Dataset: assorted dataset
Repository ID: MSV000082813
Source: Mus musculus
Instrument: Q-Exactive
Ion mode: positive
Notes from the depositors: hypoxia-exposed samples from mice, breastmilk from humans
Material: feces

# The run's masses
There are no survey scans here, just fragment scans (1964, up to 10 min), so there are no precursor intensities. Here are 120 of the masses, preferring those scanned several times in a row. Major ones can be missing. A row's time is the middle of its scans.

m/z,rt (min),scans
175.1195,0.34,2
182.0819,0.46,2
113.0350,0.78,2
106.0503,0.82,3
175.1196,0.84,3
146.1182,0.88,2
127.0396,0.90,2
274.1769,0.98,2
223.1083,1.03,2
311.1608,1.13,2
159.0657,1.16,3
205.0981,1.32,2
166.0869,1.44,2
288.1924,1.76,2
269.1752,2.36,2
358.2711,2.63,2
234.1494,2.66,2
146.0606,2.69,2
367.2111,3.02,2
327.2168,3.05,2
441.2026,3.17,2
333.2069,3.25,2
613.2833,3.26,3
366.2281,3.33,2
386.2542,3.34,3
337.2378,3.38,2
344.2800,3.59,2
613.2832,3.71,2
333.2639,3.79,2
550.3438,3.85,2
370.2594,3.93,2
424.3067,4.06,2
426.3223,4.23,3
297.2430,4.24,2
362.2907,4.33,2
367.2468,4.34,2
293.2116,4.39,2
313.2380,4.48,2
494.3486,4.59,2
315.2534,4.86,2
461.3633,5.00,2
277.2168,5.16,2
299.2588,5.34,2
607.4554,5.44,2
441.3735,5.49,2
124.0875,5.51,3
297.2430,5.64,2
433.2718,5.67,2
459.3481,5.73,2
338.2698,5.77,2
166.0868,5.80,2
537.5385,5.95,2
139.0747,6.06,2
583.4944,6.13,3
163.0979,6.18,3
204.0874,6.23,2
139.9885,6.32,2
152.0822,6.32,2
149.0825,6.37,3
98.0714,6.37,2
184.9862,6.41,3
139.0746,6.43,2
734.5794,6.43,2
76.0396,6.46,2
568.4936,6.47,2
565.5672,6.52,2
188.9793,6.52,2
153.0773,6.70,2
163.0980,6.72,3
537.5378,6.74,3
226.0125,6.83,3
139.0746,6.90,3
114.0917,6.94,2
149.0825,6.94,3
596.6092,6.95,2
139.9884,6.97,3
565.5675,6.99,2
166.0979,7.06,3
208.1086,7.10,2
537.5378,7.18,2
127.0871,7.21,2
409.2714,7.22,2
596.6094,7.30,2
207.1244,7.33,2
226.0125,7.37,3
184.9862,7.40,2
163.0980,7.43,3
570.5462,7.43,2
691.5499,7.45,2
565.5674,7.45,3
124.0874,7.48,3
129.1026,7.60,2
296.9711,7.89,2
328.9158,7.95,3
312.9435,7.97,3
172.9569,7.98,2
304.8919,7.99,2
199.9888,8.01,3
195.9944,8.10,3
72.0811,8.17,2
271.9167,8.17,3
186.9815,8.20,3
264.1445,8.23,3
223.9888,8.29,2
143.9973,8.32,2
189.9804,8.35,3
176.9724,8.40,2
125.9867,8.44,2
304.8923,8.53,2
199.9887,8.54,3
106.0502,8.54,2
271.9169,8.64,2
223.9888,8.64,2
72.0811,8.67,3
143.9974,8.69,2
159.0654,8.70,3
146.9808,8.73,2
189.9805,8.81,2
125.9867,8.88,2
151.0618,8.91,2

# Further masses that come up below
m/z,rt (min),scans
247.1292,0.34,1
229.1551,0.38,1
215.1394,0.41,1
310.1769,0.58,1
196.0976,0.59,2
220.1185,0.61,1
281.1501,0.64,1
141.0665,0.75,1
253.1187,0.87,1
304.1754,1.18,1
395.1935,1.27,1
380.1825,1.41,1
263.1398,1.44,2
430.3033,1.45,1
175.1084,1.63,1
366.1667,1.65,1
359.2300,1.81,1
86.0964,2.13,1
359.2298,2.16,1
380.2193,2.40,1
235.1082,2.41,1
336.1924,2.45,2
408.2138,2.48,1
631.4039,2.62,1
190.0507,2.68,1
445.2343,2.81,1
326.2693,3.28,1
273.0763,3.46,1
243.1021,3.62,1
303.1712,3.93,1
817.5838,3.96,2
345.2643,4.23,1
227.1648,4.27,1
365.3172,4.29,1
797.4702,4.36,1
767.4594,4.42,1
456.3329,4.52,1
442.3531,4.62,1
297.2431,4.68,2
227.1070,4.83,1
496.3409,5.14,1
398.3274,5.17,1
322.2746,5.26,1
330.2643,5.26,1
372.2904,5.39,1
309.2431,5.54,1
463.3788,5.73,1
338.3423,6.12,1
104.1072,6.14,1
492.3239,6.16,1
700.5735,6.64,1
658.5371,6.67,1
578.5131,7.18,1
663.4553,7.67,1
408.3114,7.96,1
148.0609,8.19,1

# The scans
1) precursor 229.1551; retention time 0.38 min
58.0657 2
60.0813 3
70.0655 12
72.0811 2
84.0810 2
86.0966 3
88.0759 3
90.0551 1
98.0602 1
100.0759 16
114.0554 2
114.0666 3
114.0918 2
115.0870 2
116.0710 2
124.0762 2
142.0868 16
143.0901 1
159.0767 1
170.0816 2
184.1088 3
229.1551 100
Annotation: [M]+ of C11H21N2O3; best candidate, uncertain: Tmap, CC(C(=O)N1CCCC1C(=O)[O-])[N+](C)(C)C. Confidence 0.64. Class: Carboxylic acids and derivatives.
Peaks:
58.0657: C3H8N+ (C8H13NO3 lost)
60.0813: C3H10N+ (C8H11NO3 lost)
70.0655: C4H8N+ (C7H13NO3 lost)
72.0811: C4H10N+ (C7H11NO3 lost)
84.0810: C5H10N+ (C6H11NO3 lost)
86.0966: C5H12N+ (C6H9NO3 lost)
88.0759: C4H10NO+ (C7H11NO2 lost)
90.0551: C3H8NO2+ (C8H13NO lost)
98.0602: C5H8NO+ (C6H13NO2 lost)
100.0759: C5H10NO+ (C6H11NO2 lost)
114.0554: C5H8NO2+ (C6H13NO lost)
114.0918: C6H12NO+ (C5H9NO2 lost)
115.0870: C5H11N2O+ (C6H10O2 lost)
116.0710: C5H10NO2+ (C6H11NO lost)
124.0762: C7H10NO+ (C4H11NO2 lost)
142.0868: C7H12NO2+ (C4H9NO lost)
159.0767: C6H11N2O3+ (C5H10 lost)
170.0816: C8H12NO3+ (C3H9N lost)
229.1551: precursor
Possible structures for C11H20N2O3 [M]+ (probability):
Tmap, CC(C(=O)N1CCCC1C(=O)[O-])[N+](C)(C)C 64%
none of these 36%

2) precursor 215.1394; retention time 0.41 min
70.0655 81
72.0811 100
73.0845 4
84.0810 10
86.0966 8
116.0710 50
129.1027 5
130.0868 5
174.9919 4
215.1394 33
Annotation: Level 3: C10H18N2O3 | [M+H]+ | Valylproline or isomer | C(C)(C)C(N)C(=O)N1CCCC1C(=O)O The spectrum does not separate it from H-Pro-Val-OH (CC(C)C(NC(=O)C1CCCN1)C(=O)O). (Carboxylic acids and derivatives).
Peaks:
70.0655: C4H8N+ (C6H11NO3 lost)
72.0811: C4H10N+ (C6H9NO3 lost)
84.0810: C5H10N+ (C5H9NO3 lost)
86.0966: C5H12N+ (C5H7NO3 lost)
116.0710: C5H10NO2+ (C5H9NO lost)
129.1027: C6H13N2O+ (C4H6O2 lost)
130.0868: C6H12NO2+ (C4H7NO lost)
215.1394: precursor

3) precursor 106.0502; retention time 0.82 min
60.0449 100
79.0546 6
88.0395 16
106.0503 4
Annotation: Likely SERINE, NC(CO)C(=O)O (C3H7NO3, [M+H]+). Confidence 0.85. Class: Carboxylic acids and derivatives.
Peaks:
60.0449: C2H6NO+ (CH2O2 lost)
88.0395: C3H6NO2+ (H2O lost)
106.0503: precursor
Possible structures for C3H7NO3 [M+H]+ (probability):
SERINE, NC(CO)C(=O)O 85%
none of these 15%

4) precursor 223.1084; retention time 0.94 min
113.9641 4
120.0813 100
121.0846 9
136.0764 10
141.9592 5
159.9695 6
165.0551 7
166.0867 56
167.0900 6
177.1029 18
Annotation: Neutral formula C11H14N2O3 ([M+H]+); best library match Glycyl-L-phenylalanine, SMILES C(c1ccccc1)C(NC(=O)CN)C(=O)O. Belongs to Organic acids and derivatives / Carboxylic acids and derivatives.
Peaks:
120.0813: C8H10N+ phenylalanine immonium
165.0551: C9H9O3+ (C2H6N2 lost)
166.0867: C9H12NO2+ (piece *NC(Cc1ccccc1)C(=O)O)
177.1029: C10H13N2O+ (CH2O2 lost)

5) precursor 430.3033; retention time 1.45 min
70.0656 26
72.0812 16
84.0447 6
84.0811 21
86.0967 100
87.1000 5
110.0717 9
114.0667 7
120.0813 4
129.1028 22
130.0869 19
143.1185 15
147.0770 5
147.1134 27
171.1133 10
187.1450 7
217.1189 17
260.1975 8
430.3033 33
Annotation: [M+H]+ of C20H39N5O5; a weak lead is CCC(C)C(N)C(=O)NC(C(=O)NC(C)C(=O)NC(CCCCN)C(=O)O)C(C)C or something close to it. Confidence 0.52. Class: Polypeptides.
Peaks:
70.0656: C4H8N+
72.0812: C4H10N+
84.0447: C4H6NO+
84.0811: C5H10N+
86.0967: C5H12N+
110.0717: C5H8N3+
114.0667: C4H8N3O+
120.0813: C8H10N+
129.1028: C6H13N2O+
130.0869: C6H12NO2+
143.1185: C7H15N2O+
147.0770: C5H11N2O3+
147.1134: C6H15N2O2+
171.1133: C8H15N2O2+
187.1450: C9H19N2O2+
217.1189: C9H17N2O4+
260.1975: C12H26N3O3+ (C8H14N2O2 lost)
430.3033: precursor

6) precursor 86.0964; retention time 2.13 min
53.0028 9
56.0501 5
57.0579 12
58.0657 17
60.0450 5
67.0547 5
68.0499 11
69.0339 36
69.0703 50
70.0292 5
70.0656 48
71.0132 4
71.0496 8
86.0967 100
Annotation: [M+H]+ of C5H11N; best candidate, uncertain: Piperidine, C1CCNCC1. Confidence 0.66.
Peaks:
56.0501: C3H6N+ (C2H6 lost)
58.0657: C3H8N+ (C2H4 lost)
69.0703: C5H9+ (NH3 lost)
70.0656: C4H8N+ (CH4 lost)
86.0967: precursor
Possible structures for C5H11N [M+H]+ (probability):
Piperidine, C1CCNCC1 66%
pentan-2-imine, CCCC(C)=N 9%
none of these 25%

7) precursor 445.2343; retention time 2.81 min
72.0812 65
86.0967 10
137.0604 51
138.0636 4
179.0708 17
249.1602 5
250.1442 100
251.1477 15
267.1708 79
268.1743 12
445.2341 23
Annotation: [M+H]+ of C24H32N2O6; best candidate, uncertain: JBIR-94, COc1cc(CCC(=O)NCCCCNC(=O)CCc2ccc(O)c(OC)c2)ccc1O. Confidence 0.70. Class: Phenols.
Peaks:
72.0812: C4H10N+
86.0967: C5H12N+
137.0604: C8H9O2+
179.0708: C10H11O3+
249.1602: C14H21N2O2+ (C10H12O4 lost)
250.1442: C14H20NO3+ (C10H13NO3 lost)
267.1708: C14H23N2O3+ (C10H10O3 lost)
445.2341: precursor
Possible structures for C24H32N2O6 [M+H]+ (probability):
JBIR-94, COc1cc(CCC(=O)NCCCCNC(=O)CCc2ccc(O)c(OC)c2)ccc1O 70%
none of these 30%

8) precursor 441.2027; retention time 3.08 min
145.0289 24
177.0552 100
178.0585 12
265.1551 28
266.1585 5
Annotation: Neutral formula C24H28N2O6 ([M+H]+); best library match Diferuloyl putrescine, SMILES COc1cc(C=CC(=O)NCCCCNC(=O)C=Cc2ccc(O)c(OC)c2)ccc1O. (Phenols).
Peaks:
145.0289: C9H5O2+
177.0552: C10H9O3+ feruloyl acylium
265.1551: C14H21N2O3+ (piece *NCCCCNC(=O)C=Cc1ccc(O)c(OC)c1)

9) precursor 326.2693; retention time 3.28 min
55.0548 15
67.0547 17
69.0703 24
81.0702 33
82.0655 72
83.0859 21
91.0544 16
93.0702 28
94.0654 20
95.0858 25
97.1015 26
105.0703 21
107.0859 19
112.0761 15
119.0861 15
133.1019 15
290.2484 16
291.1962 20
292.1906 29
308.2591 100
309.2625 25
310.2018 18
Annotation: Tentatively the lipid SPB 19:3;O3 (C19H35NO3, [M+H]+). Confidence 0.73.
Peaks:
55.0548: C4H7+
67.0547: C5H7+
69.0703: C5H9+
81.0702: C6H9+
82.0655: C5H8N+
83.0859: C6H11+
91.0544: C7H7+
93.0702: C7H9+
94.0654: C6H8N+
95.0858: C7H11+
97.1015: C7H13+
105.0703: C8H9+
107.0859: C8H11+
112.0761: C6H10NO+
119.0861: C9H11+
133.1019: C10H13+
290.2484: C19H32NO+ (2 H2O lost)
308.2591: C19H34NO2+ (H2O lost)

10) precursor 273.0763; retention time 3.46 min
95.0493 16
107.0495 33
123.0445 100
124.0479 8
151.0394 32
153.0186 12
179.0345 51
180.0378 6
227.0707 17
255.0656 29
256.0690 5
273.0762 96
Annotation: [M+H]+ of C15H12O5; best candidate, uncertain: BIDD:ER0071, O=C1c2c(O)cc(O)cc2OCC1c1ccc(O)cc1. Confidence 0.53. Class: Isoflavonoids.
Peaks:
95.0493: C6H7O+ (C9H6O4 lost)
107.0495: C7H7O+ (C8H6O4 lost)
123.0445: C7H7O2+ (C8H6O3 lost)
151.0394: C8H7O3+ (C7H6O2 lost)
153.0186: C7H5O4+ (C8H8O lost)
179.0345: C9H7O4+ (C6H6O lost)
227.0707: C14H11O3+ (CH2O2 lost)
255.0656: C15H11O4+ (H2O lost)
273.0762: precursor
Possible structures for C15H12O5 [M+H]+ (probability):
BIDD:ER0071, O=C1c2c(O)cc(O)cc2OCC1c1ccc(O)cc1 53%
6-Hydroxydihydrodaidzein, O=C1c2cc(O)c(O)cc2OCC1c1ccc(O)cc1 18%
8-Hydroxydihydrodaidzein, O=C1c2ccc(O)c(O)c2OCC1c1ccc(O)cc1 5%
7,8-dihydroxy-3-(4-hydroxyphenyl)-3,4-dihydrochromen-2-one, O=C1Oc2c(ccc(O)c2O)CC1c1ccc(O)cc1 4%
none of these 20%

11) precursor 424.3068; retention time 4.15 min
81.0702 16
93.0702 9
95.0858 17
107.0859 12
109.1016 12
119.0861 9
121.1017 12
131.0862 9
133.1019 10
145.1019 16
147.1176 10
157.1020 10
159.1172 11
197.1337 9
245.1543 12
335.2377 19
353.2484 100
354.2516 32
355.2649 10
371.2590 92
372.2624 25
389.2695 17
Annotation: [M+NH4]+ of C24H38O5; probably 3-Dehydrocholic acid, CC(CCC(=O)O)C1CCC2C3C(O)CC4CC(=O)CCC4(C)C3CC(O)C12C or a near isomer. Confidence 0.84. Class: Steroids and steroid derivatives.
Peaks:
81.0702: C6H9+
93.0702: C7H9+
95.0858: C7H11+
107.0859: C8H11+
109.1016: C8H13+
119.0861: C9H11+
131.0862: C10H11+
133.1019: C10H13+
145.1019: C11H13+
147.1176: C11H15+
157.1020: C12H13+
159.1172: C12H15+
197.1337: C15H17+
335.2377: C24H31O+
353.2484: C24H33O2+
371.2590: C24H35O3+ (2 H2O + NH3 lost)
389.2695: C24H37O4+ (H2O + NH3 lost)
Possible structures for C24H38O5 [M+NH4]+ (probability):
3-Dehydrocholic acid, CC(CCC(=O)O)C1CCC2C3C(O)CC4CC(=O)CCC4(C)C3CC(O)C12C 37%
none of these 63%

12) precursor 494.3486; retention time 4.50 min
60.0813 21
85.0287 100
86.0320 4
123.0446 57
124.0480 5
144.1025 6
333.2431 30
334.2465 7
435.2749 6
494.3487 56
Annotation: CAR 21:4;O2, C28H47NO6, [M+H]+; acylcarnitine by its class-specific fragments. Only the carbons, unsaturation and extra oxygens of the chain are known.
Peaks:
60.0813: C3H10N+
85.0287: C4H5O2+
123.0446: C7H7O2+
144.1025: C7H14NO2+
333.2431: C21H33O3+ (C7H15NO3 lost)
435.2749: C25H39O6+ (C3H9N lost)
494.3487: precursor

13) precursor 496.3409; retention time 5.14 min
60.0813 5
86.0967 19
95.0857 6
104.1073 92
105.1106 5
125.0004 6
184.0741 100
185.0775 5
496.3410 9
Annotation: [M+H]+ of LPC 16:0, C24H50NO7P (rule-based lipid annotation).
Peaks:
60.0813: C3H10N+
86.0967: C5H12N+
95.0857: C7H11+
104.1073: C5H14NO+
125.0004: C2H6O4P+
184.0741: C5H15NO4P+
496.3410: precursor

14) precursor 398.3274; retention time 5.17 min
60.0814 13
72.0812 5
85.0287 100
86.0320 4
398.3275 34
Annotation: [M+H]+ of CAR 16:1, C23H43NO4 (rule-based lipid annotation).
Peaks:
60.0814: C3H10N+
72.0812: C4H10N+
85.0287: C4H5O2+
398.3275: precursor

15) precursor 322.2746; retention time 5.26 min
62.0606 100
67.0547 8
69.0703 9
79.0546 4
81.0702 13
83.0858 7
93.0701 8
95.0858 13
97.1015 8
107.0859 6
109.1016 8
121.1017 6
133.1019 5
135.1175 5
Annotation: Tentatively the lipid NAE 18:3 (C20H35NO2, [M+H]+). Confidence 0.97.
Peaks:
62.0606: C2H8NO+
67.0547: C5H7+
69.0703: C5H9+
79.0546: C6H7+
81.0702: C6H9+
83.0858: C6H11+
93.0701: C7H9+
95.0858: C7H11+
97.1015: C7H13+
107.0859: C8H11+
109.1016: C8H13+
133.1019: C10H13+ (C10H23NO2 lost)
135.1175: C10H15+ (C10H21NO2 lost)

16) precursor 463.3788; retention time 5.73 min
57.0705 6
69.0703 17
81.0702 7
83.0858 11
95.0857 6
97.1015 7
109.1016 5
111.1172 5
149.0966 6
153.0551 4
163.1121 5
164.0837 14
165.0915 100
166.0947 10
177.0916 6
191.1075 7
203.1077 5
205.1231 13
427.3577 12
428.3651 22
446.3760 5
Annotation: [M+H]+ of C29H50O4; a weak lead is Cc1c(C)c2c(c(C)c1O)CCC(C)(CCCC(C)CCCC(C)(O)CCCC(C)(C)O)O2 or something close to it. Confidence 0.51. Class: Prenol lipids.
Peaks:
57.0705: C4H9+
69.0703: C5H9+
81.0702: C6H9+
83.0858: C6H11+
95.0857: C7H11+
97.1015: C7H13+
109.1016: C8H13+
111.1172: C8H15+
149.0966: C10H13O+
153.0551: C8H9O3+
163.1121: C11H15O+
164.0837: C10H12O2+•
165.0915: C10H13O2+
177.0916: C11H13O2+
191.1075: C12H15O2+
203.1077: C13H15O2+
205.1231: C13H17O2+
427.3577: C29H47O2+ (2 H2O lost)
428.3651: C29H48O2+•
Possible structures for C29H50O4 [M+H]+ (probability):
Cc1c(C)c2c(c(C)c1O)CCC(C)(CCCC(C)CCCC(C)(O)CCCC(C)(C)O)O2 15%
Cc1c(C)c2c(c(C)c1O)CCC(C)(CCCC(C)CC(O)CC(C)CCCC(C)(C)O)O2 5%
none of these 80%

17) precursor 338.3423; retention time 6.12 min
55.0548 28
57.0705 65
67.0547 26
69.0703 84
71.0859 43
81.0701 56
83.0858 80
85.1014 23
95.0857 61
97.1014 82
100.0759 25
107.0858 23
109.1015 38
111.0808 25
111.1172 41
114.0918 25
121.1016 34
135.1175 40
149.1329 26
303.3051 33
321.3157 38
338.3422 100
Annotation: FA 22:1 amide, C22H43NO, [M+H]+ (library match). Compound class: fatty acid amide.
Peaks:
55.0548: C4H7+
57.0705: C4H9+
67.0547: C5H7+
69.0703: C5H9+
71.0859: C5H11+
81.0701: C6H9+
83.0858: C6H11+
85.1014: C6H13+
95.0857: C7H11+
97.1014: C7H13+
100.0759: C5H10NO+
107.0858: C8H11+
109.1015: C8H13+
111.0808: C7H11O+
111.1172: C8H15+
114.0918: C6H12NO+
135.1175: C10H15+
149.1329: C11H17+
303.3051: C22H39+ (H2O + NH3 lost)
321.3157: C22H41O+ (NH3 lost)
338.3422: precursor

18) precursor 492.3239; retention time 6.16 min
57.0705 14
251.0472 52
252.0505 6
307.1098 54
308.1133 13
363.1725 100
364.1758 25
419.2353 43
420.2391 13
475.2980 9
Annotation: [M+NH4]+ of C28H43O4P; best candidate, uncertain: bis(2,4-ditert-butylphenyl) hydrogen phosphate, CC(C)(C)c1ccc(OP(=O)(O)Oc2ccc(C(C)(C)C)cc2C(C)(C)C)c(C(C)(C)C)c1. Confidence 0.64. Class: Organic phosphoric acids and derivatives.
Peaks:
57.0705: C4H9+
251.0472: C12H12O4P+
307.1098: C16H20O4P+ (C12H27N lost)
363.1725: C20H28O4P+ (C8H19N lost)
419.2353: C24H36O4P+ (C4H11N lost)
475.2980: C28H44O4P+ (NH3 lost)
Possible structures for C28H43O4P [M+NH4]+ (probability):
bis(2,4-ditert-butylphenyl) hydrogen phosphate, CC(C)(C)c1ccc(OP(=O)(O)Oc2ccc(C(C)(C)C)cc2C(C)(C)C)c(C(C)(C)C)c1 64%
bis(2,6-ditert-butylphenyl) hydrogen phosphate, CC(C)(C)c1cccc(C(C)(C)C)c1OP(=O)(O)Oc1c(C(C)(C)C)cccc1C(C)(C)C 4%
bis(3,5-ditert-butylphenyl) hydrogen phosphate, CC(C)(C)c1cc(OP(=O)(O)Oc2cc(C(C)(C)C)cc(C(C)(C)C)c2)cc(C(C)(C)C)c1 3%
none of these 29%

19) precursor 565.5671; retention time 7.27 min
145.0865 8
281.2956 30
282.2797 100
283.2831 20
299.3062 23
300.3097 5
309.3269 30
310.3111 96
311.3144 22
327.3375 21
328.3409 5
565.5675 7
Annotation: [M+H]+ of C36H72N2O2; probably N-[2-(hexadecanoylamino)ethyl]octadecanamide, CCCCCCCCCCCCCCCCCC(=O)NCCNC(=O)CCCCCCCCCCCCCCC or a near isomer. Confidence 0.73. Class: Fatty Acyls.
Peaks:
281.2956: C18H37N2+
282.2797: C18H36NO+
299.3062: C18H39N2O+
309.3269: C20H41N2+
310.3111: C20H40NO+
327.3375: C20H43N2O+
565.5675: precursor

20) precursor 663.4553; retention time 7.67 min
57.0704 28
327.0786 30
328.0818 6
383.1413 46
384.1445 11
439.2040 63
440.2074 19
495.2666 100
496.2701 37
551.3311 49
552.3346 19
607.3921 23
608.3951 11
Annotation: Putatively Tris(2,4-di-tert-butylphenyl)phosphate (C42H63O4P, [M+H]+): CC(C)(C)c1ccc(OP(=O)(Oc2ccc(C(C)(C)C)cc2C(C)(C)C)Oc2ccc(C(C)(C)C)cc2C(C)(C)C)c(C(C)(C)C)c1. (Organic acids and derivatives / Organic phosphoric acids and derivatives).
Peaks:
327.0786: C18H16O4P+
383.1413: C22H24O4P+
439.2040: C26H32O4P+
495.2666: C30H40O4P+ (C12H24 lost)
551.3311: C34H48O4P+ (C8H16 lost)
607.3921: C38H56O4P+ (C4H8 lost)

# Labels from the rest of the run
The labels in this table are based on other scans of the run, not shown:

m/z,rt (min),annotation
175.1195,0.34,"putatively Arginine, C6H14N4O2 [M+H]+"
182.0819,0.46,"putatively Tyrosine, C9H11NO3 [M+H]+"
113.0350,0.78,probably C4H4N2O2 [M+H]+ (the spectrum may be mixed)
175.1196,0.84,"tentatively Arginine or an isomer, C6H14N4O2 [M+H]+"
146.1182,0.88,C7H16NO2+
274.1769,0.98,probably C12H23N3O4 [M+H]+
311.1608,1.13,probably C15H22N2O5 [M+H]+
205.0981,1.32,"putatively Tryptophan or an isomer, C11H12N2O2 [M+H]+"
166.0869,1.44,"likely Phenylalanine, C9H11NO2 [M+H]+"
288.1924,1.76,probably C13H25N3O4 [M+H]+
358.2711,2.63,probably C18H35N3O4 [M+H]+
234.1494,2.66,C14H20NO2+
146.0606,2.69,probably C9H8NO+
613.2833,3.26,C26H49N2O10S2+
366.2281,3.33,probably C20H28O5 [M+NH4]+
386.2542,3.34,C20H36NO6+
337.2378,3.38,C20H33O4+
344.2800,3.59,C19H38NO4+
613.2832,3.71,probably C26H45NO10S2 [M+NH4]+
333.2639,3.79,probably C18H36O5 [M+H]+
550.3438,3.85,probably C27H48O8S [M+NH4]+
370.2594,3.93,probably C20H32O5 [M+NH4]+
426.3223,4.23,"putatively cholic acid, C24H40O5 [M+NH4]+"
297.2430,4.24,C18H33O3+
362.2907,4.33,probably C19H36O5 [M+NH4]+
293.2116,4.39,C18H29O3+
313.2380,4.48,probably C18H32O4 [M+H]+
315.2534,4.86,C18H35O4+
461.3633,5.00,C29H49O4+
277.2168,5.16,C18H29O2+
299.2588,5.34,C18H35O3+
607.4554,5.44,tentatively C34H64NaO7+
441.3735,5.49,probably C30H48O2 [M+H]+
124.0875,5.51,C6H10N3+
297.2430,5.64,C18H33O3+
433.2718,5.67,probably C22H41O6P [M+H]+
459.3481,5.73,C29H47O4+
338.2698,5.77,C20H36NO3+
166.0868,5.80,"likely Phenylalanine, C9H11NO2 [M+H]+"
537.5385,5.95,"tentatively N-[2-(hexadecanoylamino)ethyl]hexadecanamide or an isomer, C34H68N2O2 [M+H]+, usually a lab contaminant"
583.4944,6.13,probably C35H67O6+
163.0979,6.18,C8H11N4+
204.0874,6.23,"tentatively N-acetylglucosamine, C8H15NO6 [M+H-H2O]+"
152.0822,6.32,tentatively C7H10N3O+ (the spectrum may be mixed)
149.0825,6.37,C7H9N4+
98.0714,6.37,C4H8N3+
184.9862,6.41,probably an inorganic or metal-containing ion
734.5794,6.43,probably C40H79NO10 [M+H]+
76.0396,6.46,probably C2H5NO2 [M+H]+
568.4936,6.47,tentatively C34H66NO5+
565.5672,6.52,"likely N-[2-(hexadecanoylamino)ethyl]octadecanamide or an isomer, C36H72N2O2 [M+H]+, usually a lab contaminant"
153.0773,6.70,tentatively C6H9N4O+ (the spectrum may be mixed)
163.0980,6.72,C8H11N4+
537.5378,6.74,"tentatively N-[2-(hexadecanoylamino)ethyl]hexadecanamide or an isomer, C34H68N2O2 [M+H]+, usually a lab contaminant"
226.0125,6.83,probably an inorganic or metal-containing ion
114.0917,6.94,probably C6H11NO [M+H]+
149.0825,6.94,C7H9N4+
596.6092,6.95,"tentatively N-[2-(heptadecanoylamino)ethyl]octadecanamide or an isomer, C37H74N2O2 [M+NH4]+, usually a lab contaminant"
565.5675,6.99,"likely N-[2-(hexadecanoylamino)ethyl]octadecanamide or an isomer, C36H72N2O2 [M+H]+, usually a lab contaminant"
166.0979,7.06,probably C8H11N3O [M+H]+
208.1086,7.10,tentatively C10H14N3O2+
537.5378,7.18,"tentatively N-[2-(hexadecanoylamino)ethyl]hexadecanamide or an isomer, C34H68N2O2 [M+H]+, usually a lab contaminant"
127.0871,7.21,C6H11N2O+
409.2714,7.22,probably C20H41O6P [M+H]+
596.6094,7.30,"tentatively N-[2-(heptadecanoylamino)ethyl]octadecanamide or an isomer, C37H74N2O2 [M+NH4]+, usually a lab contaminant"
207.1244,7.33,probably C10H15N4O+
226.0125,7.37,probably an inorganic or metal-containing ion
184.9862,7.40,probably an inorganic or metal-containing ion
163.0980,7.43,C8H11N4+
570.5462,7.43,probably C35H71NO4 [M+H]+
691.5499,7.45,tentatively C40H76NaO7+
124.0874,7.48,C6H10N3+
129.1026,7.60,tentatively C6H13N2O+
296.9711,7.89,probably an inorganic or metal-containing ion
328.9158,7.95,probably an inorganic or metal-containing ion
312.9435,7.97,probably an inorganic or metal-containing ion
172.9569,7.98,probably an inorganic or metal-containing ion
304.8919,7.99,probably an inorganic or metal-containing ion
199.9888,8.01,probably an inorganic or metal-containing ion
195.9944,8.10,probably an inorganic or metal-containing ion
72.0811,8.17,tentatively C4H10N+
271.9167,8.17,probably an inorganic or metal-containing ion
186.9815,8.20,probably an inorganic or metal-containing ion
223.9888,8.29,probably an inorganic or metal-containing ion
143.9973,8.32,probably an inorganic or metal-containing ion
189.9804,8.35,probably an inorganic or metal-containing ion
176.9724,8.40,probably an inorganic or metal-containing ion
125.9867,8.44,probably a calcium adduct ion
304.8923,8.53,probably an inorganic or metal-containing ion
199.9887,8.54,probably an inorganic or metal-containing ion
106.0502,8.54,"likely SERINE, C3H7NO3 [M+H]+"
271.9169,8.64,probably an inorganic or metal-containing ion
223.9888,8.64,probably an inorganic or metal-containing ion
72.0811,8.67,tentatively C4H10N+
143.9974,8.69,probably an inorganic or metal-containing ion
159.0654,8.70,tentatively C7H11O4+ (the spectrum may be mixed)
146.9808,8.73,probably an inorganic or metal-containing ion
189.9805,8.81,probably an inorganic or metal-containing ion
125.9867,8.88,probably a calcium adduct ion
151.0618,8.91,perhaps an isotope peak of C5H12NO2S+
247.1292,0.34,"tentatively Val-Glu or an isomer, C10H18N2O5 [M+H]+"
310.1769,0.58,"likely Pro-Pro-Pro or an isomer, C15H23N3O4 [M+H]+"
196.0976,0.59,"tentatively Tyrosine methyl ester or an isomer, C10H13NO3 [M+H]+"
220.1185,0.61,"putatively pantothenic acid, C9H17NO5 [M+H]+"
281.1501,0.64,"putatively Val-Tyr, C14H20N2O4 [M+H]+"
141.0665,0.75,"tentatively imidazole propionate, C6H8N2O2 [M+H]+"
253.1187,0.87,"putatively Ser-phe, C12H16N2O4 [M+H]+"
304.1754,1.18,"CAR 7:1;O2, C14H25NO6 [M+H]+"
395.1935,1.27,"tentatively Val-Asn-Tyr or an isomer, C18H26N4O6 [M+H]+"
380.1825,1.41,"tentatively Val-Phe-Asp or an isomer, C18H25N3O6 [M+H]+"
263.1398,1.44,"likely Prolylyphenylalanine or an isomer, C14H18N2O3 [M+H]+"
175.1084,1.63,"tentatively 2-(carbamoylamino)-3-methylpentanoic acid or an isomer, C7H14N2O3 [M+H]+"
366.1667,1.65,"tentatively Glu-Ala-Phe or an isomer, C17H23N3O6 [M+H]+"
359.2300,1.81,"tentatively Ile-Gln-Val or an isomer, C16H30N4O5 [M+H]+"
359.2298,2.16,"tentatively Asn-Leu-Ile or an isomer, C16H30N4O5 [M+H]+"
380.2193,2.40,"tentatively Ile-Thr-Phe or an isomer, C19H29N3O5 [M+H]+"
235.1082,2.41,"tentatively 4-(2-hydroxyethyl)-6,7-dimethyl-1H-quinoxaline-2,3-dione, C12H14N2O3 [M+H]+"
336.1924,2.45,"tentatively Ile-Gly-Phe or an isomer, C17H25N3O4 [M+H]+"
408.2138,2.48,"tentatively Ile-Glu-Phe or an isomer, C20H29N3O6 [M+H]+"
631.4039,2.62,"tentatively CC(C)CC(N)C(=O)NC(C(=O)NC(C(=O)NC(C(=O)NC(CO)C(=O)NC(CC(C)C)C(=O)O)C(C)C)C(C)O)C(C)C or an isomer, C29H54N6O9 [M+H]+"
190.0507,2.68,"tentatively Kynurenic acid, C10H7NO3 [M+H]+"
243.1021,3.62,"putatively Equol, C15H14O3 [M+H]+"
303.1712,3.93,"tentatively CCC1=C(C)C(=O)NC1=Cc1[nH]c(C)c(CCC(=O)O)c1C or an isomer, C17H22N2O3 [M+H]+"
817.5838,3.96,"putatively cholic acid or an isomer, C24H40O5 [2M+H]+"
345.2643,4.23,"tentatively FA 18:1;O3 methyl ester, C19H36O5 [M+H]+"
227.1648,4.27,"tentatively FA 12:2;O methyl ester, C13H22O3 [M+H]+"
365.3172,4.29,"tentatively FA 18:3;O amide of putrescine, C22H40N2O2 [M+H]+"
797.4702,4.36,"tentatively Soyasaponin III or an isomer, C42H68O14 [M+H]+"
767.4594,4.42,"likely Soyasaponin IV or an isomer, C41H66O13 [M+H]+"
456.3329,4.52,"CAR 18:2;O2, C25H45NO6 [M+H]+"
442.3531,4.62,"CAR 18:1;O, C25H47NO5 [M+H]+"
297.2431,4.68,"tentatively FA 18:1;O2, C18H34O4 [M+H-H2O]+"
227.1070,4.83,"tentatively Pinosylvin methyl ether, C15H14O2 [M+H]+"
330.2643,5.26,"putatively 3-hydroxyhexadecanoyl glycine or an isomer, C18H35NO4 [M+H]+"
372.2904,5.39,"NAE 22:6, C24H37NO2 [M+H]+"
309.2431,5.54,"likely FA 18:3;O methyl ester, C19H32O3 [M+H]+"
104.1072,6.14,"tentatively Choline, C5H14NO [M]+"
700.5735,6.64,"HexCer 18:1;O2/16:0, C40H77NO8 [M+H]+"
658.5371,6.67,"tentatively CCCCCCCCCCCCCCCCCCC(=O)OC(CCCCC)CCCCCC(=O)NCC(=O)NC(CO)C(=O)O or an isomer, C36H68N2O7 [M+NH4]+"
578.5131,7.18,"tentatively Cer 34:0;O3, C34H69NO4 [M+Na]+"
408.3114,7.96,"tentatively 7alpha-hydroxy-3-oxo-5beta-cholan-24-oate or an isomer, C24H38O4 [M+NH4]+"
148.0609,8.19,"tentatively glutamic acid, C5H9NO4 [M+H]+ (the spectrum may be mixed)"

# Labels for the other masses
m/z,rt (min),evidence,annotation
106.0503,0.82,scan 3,"likely SERINE, C3H7NO3 [M+H]+"
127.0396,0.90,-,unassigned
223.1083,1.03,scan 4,"putatively Glycyl-L-phenylalanine, C11H14N2O3 [M+H]+"
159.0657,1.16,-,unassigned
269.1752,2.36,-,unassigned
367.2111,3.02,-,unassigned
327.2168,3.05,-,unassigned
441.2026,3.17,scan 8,"putatively Diferuloyl putrescine, C24H28N2O6 [M+H]+"
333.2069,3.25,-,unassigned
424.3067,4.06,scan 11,"likely 3-Dehydrocholic acid or an isomer, C24H38O5 [M+NH4]+"
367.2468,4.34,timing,probably [M+Na]+ of the molecule that gives 362.2907 (C19H36O5)
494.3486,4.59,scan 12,"CAR 21:4;O2, C28H47NO6 [M+H]+"
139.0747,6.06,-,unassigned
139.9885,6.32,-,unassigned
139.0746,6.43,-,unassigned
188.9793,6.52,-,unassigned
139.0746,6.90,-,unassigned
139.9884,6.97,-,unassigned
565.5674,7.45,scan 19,"likely N-[2-(hexadecanoylamino)ethyl]octadecanamide or an isomer, C36H72N2O2 [M+H]+, usually a lab contaminant"
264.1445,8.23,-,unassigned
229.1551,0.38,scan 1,"tentatively Tmap, C11H21N2O3 [M]+"
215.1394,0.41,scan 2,"tentatively Valylproline or an isomer, C10H18N2O3 [M+H]+"
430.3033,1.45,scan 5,"tentatively CCC(C)C(N)C(=O)NC(C(=O)NC(C)C(=O)NC(CCCCN)C(=O)O)C(C)C or an isomer, C20H39N5O5 [M+H]+"
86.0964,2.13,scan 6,"tentatively Piperidine, C5H11N [M+H]+"
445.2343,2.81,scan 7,"tentatively JBIR-94, C24H32N2O6 [M+H]+"
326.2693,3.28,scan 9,"tentatively SPB 19:3;O3, C19H35NO3 [M+H]+"
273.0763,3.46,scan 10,"tentatively BIDD:ER0071, C15H12O5 [M+H]+"
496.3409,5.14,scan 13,"LPC 16:0, C24H50NO7P [M+H]+"
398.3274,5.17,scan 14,"CAR 16:1, C23H43NO4 [M+H]+"
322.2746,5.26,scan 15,"tentatively NAE 18:3, C20H35NO2 [M+H]+"
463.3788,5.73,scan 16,"tentatively Cc1c(C)c2c(c(C)c1O)CCC(C)(CCCC(C)CCCC(C)(O)CCCC(C)(C)O)O2 or an isomer, C29H50O4 [M+H]+"
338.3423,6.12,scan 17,"putatively FA 22:1 amide, C22H43NO [M+H]+, usually a lab contaminant"
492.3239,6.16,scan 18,"tentatively bis(2,4-ditert-butylphenyl) hydrogen phosphate, C28H43O4P [M+NH4]+, usually a lab contaminant"
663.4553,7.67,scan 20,"putatively Tris(2,4-di-tert-butylphenyl)phosphate, C42H63O4P [M+H]+, usually a lab contaminant"

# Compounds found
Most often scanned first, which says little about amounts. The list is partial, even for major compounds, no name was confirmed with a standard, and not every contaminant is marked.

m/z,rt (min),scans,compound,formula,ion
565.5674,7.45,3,"likely N-[2-(hexadecanoylamino)ethyl]octadecanamide or an isomer, usually a lab contaminant",C36H72N2O2,[M+H]+
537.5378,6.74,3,"tentatively N-[2-(hexadecanoylamino)ethyl]hexadecanamide or an isomer, usually a lab contaminant",C34H68N2O2,[M+H]+
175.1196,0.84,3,tentatively Arginine or an isomer,C6H14N4O2,[M+H]+
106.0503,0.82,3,likely SERINE,C3H7NO3,[M+H]+
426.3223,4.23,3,putatively cholic acid,C24H40O5,[M+NH4]+
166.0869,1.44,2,likely Phenylalanine,C9H11NO2,[M+H]+
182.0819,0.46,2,putatively Tyrosine,C9H11NO3,[M+H]+
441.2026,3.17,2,putatively Diferuloyl putrescine,C24H28N2O6,[M+H]+
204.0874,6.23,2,tentatively N-acetylglucosamine,C8H15NO6,[M+H-H2O]+
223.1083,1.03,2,putatively Glycyl-L-phenylalanine,C11H14N2O3,[M+H]+
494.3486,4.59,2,CAR 21:4;O2,C28H47NO6,[M+H]+
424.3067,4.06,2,likely 3-Dehydrocholic acid or an isomer,C24H38O5,[M+NH4]+
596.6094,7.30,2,"tentatively N-[2-(heptadecanoylamino)ethyl]octadecanamide or an isomer, usually a lab contaminant",C37H74N2O2,[M+NH4]+
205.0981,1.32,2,putatively Tryptophan or an isomer,C11H12N2O2,[M+H]+
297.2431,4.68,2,tentatively FA 18:1;O2,C18H34O4,[M+H-H2O]+
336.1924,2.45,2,tentatively Ile-Gly-Phe or an isomer,C17H25N3O4,[M+H]+
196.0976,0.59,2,tentatively Tyrosine methyl ester or an isomer,C10H13NO3,[M+H]+
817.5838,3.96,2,putatively cholic acid or an isomer,C24H40O5,[2M+H]+
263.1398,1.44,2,likely Prolylyphenylalanine or an isomer,C14H18N2O3,[M+H]+
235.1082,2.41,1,"tentatively 4-(2-hydroxyethyl)-6,7-dimethyl-1H-quinoxaline-2,3-dione",C12H14N2O3,[M+H]+
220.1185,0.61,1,putatively pantothenic acid,C9H17NO5,[M+H]+
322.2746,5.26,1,tentatively NAE 18:3,C20H35NO2,[M+H]+
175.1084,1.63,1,tentatively 2-(carbamoylamino)-3-methylpentanoic acid or an isomer,C7H14N2O3,[M+H]+
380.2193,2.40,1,tentatively Ile-Thr-Phe or an isomer,C19H29N3O5,[M+H]+
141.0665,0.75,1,tentatively imidazole propionate,C6H8N2O2,[M+H]+
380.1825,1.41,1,tentatively Val-Phe-Asp or an isomer,C18H25N3O6,[M+H]+
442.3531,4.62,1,CAR 18:1;O,C25H47NO5,[M+H]+
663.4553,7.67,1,"putatively Tris(2,4-di-tert-butylphenyl)phosphate, usually a lab contaminant",C42H63O4P,[M+H]+
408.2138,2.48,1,tentatively Ile-Glu-Phe or an isomer,C20H29N3O6,[M+H]+
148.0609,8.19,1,tentatively glutamic acid (the spectrum may be mixed),C5H9NO4,[M+H]+
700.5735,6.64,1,HexCer 18:1;O2/16:0,C40H77NO8,[M+H]+
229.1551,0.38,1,tentatively Tmap,C11H21N2O3,[M]+
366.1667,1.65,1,tentatively Glu-Ala-Phe or an isomer,C17H23N3O6,[M+H]+
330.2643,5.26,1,putatively 3-hydroxyhexadecanoyl glycine or an isomer,C18H35NO4,[M+H]+
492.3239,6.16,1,"tentatively bis(2,4-ditert-butylphenyl) hydrogen phosphate, usually a lab contaminant",C28H43O4P,[M+NH4]+
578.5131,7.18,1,tentatively Cer 34:0;O3,C34H69NO4,[M+Na]+
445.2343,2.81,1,tentatively JBIR-94,C24H32N2O6,[M+H]+
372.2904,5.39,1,NAE 22:6,C24H37NO2,[M+H]+
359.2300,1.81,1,tentatively Ile-Gln-Val or an isomer,C16H30N4O5,[M+H]+
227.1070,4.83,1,tentatively Pinosylvin methyl ether,C15H14O2,[M+H]+
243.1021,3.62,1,putatively Equol,C15H14O3,[M+H]+
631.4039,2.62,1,tentatively CC(C)CC(N)C(=O)NC(C(=O)NC(C(=O)NC(C(=O)NC(CO)C(=O)NC(CC(C)C)C(=O)O)C(C)C)C(C)O)C(C)C or an isomer,C29H54N6O9,[M+H]+
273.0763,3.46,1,tentatively BIDD:ER0071,C15H12O5,[M+H]+
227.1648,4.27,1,tentatively FA 12:2;O methyl ester,C13H22O3,[M+H]+
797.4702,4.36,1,tentatively Soyasaponin III or an isomer,C42H68O14,[M+H]+
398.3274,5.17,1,CAR 16:1,C23H43NO4,[M+H]+
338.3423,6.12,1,"putatively FA 22:1 amide, usually a lab contaminant",C22H43NO,[M+H]+
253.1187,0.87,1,putatively Ser-phe,C12H16N2O4,[M+H]+
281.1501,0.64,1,putatively Val-Tyr,C14H20N2O4,[M+H]+
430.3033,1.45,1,tentatively CCC(C)C(N)C(=O)NC(C(=O)NC(C)C(=O)NC(CCCCN)C(=O)O)C(C)C or an isomer,C20H39N5O5,[M+H]+
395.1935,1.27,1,tentatively Val-Asn-Tyr or an isomer,C18H26N4O6,[M+H]+
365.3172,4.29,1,tentatively FA 18:3;O amide of putrescine,C22H40N2O2,[M+H]+
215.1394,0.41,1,tentatively Valylproline or an isomer,C10H18N2O3,[M+H]+
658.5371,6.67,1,tentatively CCCCCCCCCCCCCCCCCCC(=O)OC(CCCCC)CCCCCC(=O)NCC(=O)NC(CO)C(=O)O or an isomer,C36H68N2O7,[M+NH4]+
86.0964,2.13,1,tentatively Piperidine,C5H11N,[M+H]+
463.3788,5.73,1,tentatively Cc1c(C)c2c(c(C)c1O)CCC(C)(CCCC(C)CCCC(C)(O)CCCC(C)(C)O)O2 or an isomer,C29H50O4,[M+H]+
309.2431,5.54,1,likely FA 18:3;O methyl ester,C19H32O3,[M+H]+
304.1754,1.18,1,CAR 7:1;O2,C14H25NO6,[M+H]+
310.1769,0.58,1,likely Pro-Pro-Pro or an isomer,C15H23N3O4,[M+H]+
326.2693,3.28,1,tentatively SPB 19:3;O3,C19H35NO3,[M+H]+
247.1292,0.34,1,tentatively Val-Glu or an isomer,C10H18N2O5,[M+H]+
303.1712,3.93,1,tentatively CCC1=C(C)C(=O)NC1=Cc1[nH]c(C)c(CCC(=O)O)c1C or an isomer,C17H22N2O3,[M+H]+
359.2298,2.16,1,tentatively Asn-Leu-Ile or an isomer,C16H30N4O5,[M+H]+
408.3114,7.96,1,tentatively 7alpha-hydroxy-3-oxo-5beta-cholan-24-oate or an isomer,C24H38O4,[M+NH4]+
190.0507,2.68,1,tentatively Kynurenic acid,C10H7NO3,[M+H]+
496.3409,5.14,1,LPC 16:0,C24H50NO7P,[M+H]+
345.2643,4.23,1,tentatively FA 18:1;O3 methyl ester,C19H36O5,[M+H]+
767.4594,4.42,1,likely Soyasaponin IV or an isomer,C41H66O13,[M+H]+
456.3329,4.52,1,CAR 18:2;O2,C25H45NO6,[M+H]+
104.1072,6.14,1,tentatively Choline,C5H14NO,[M]+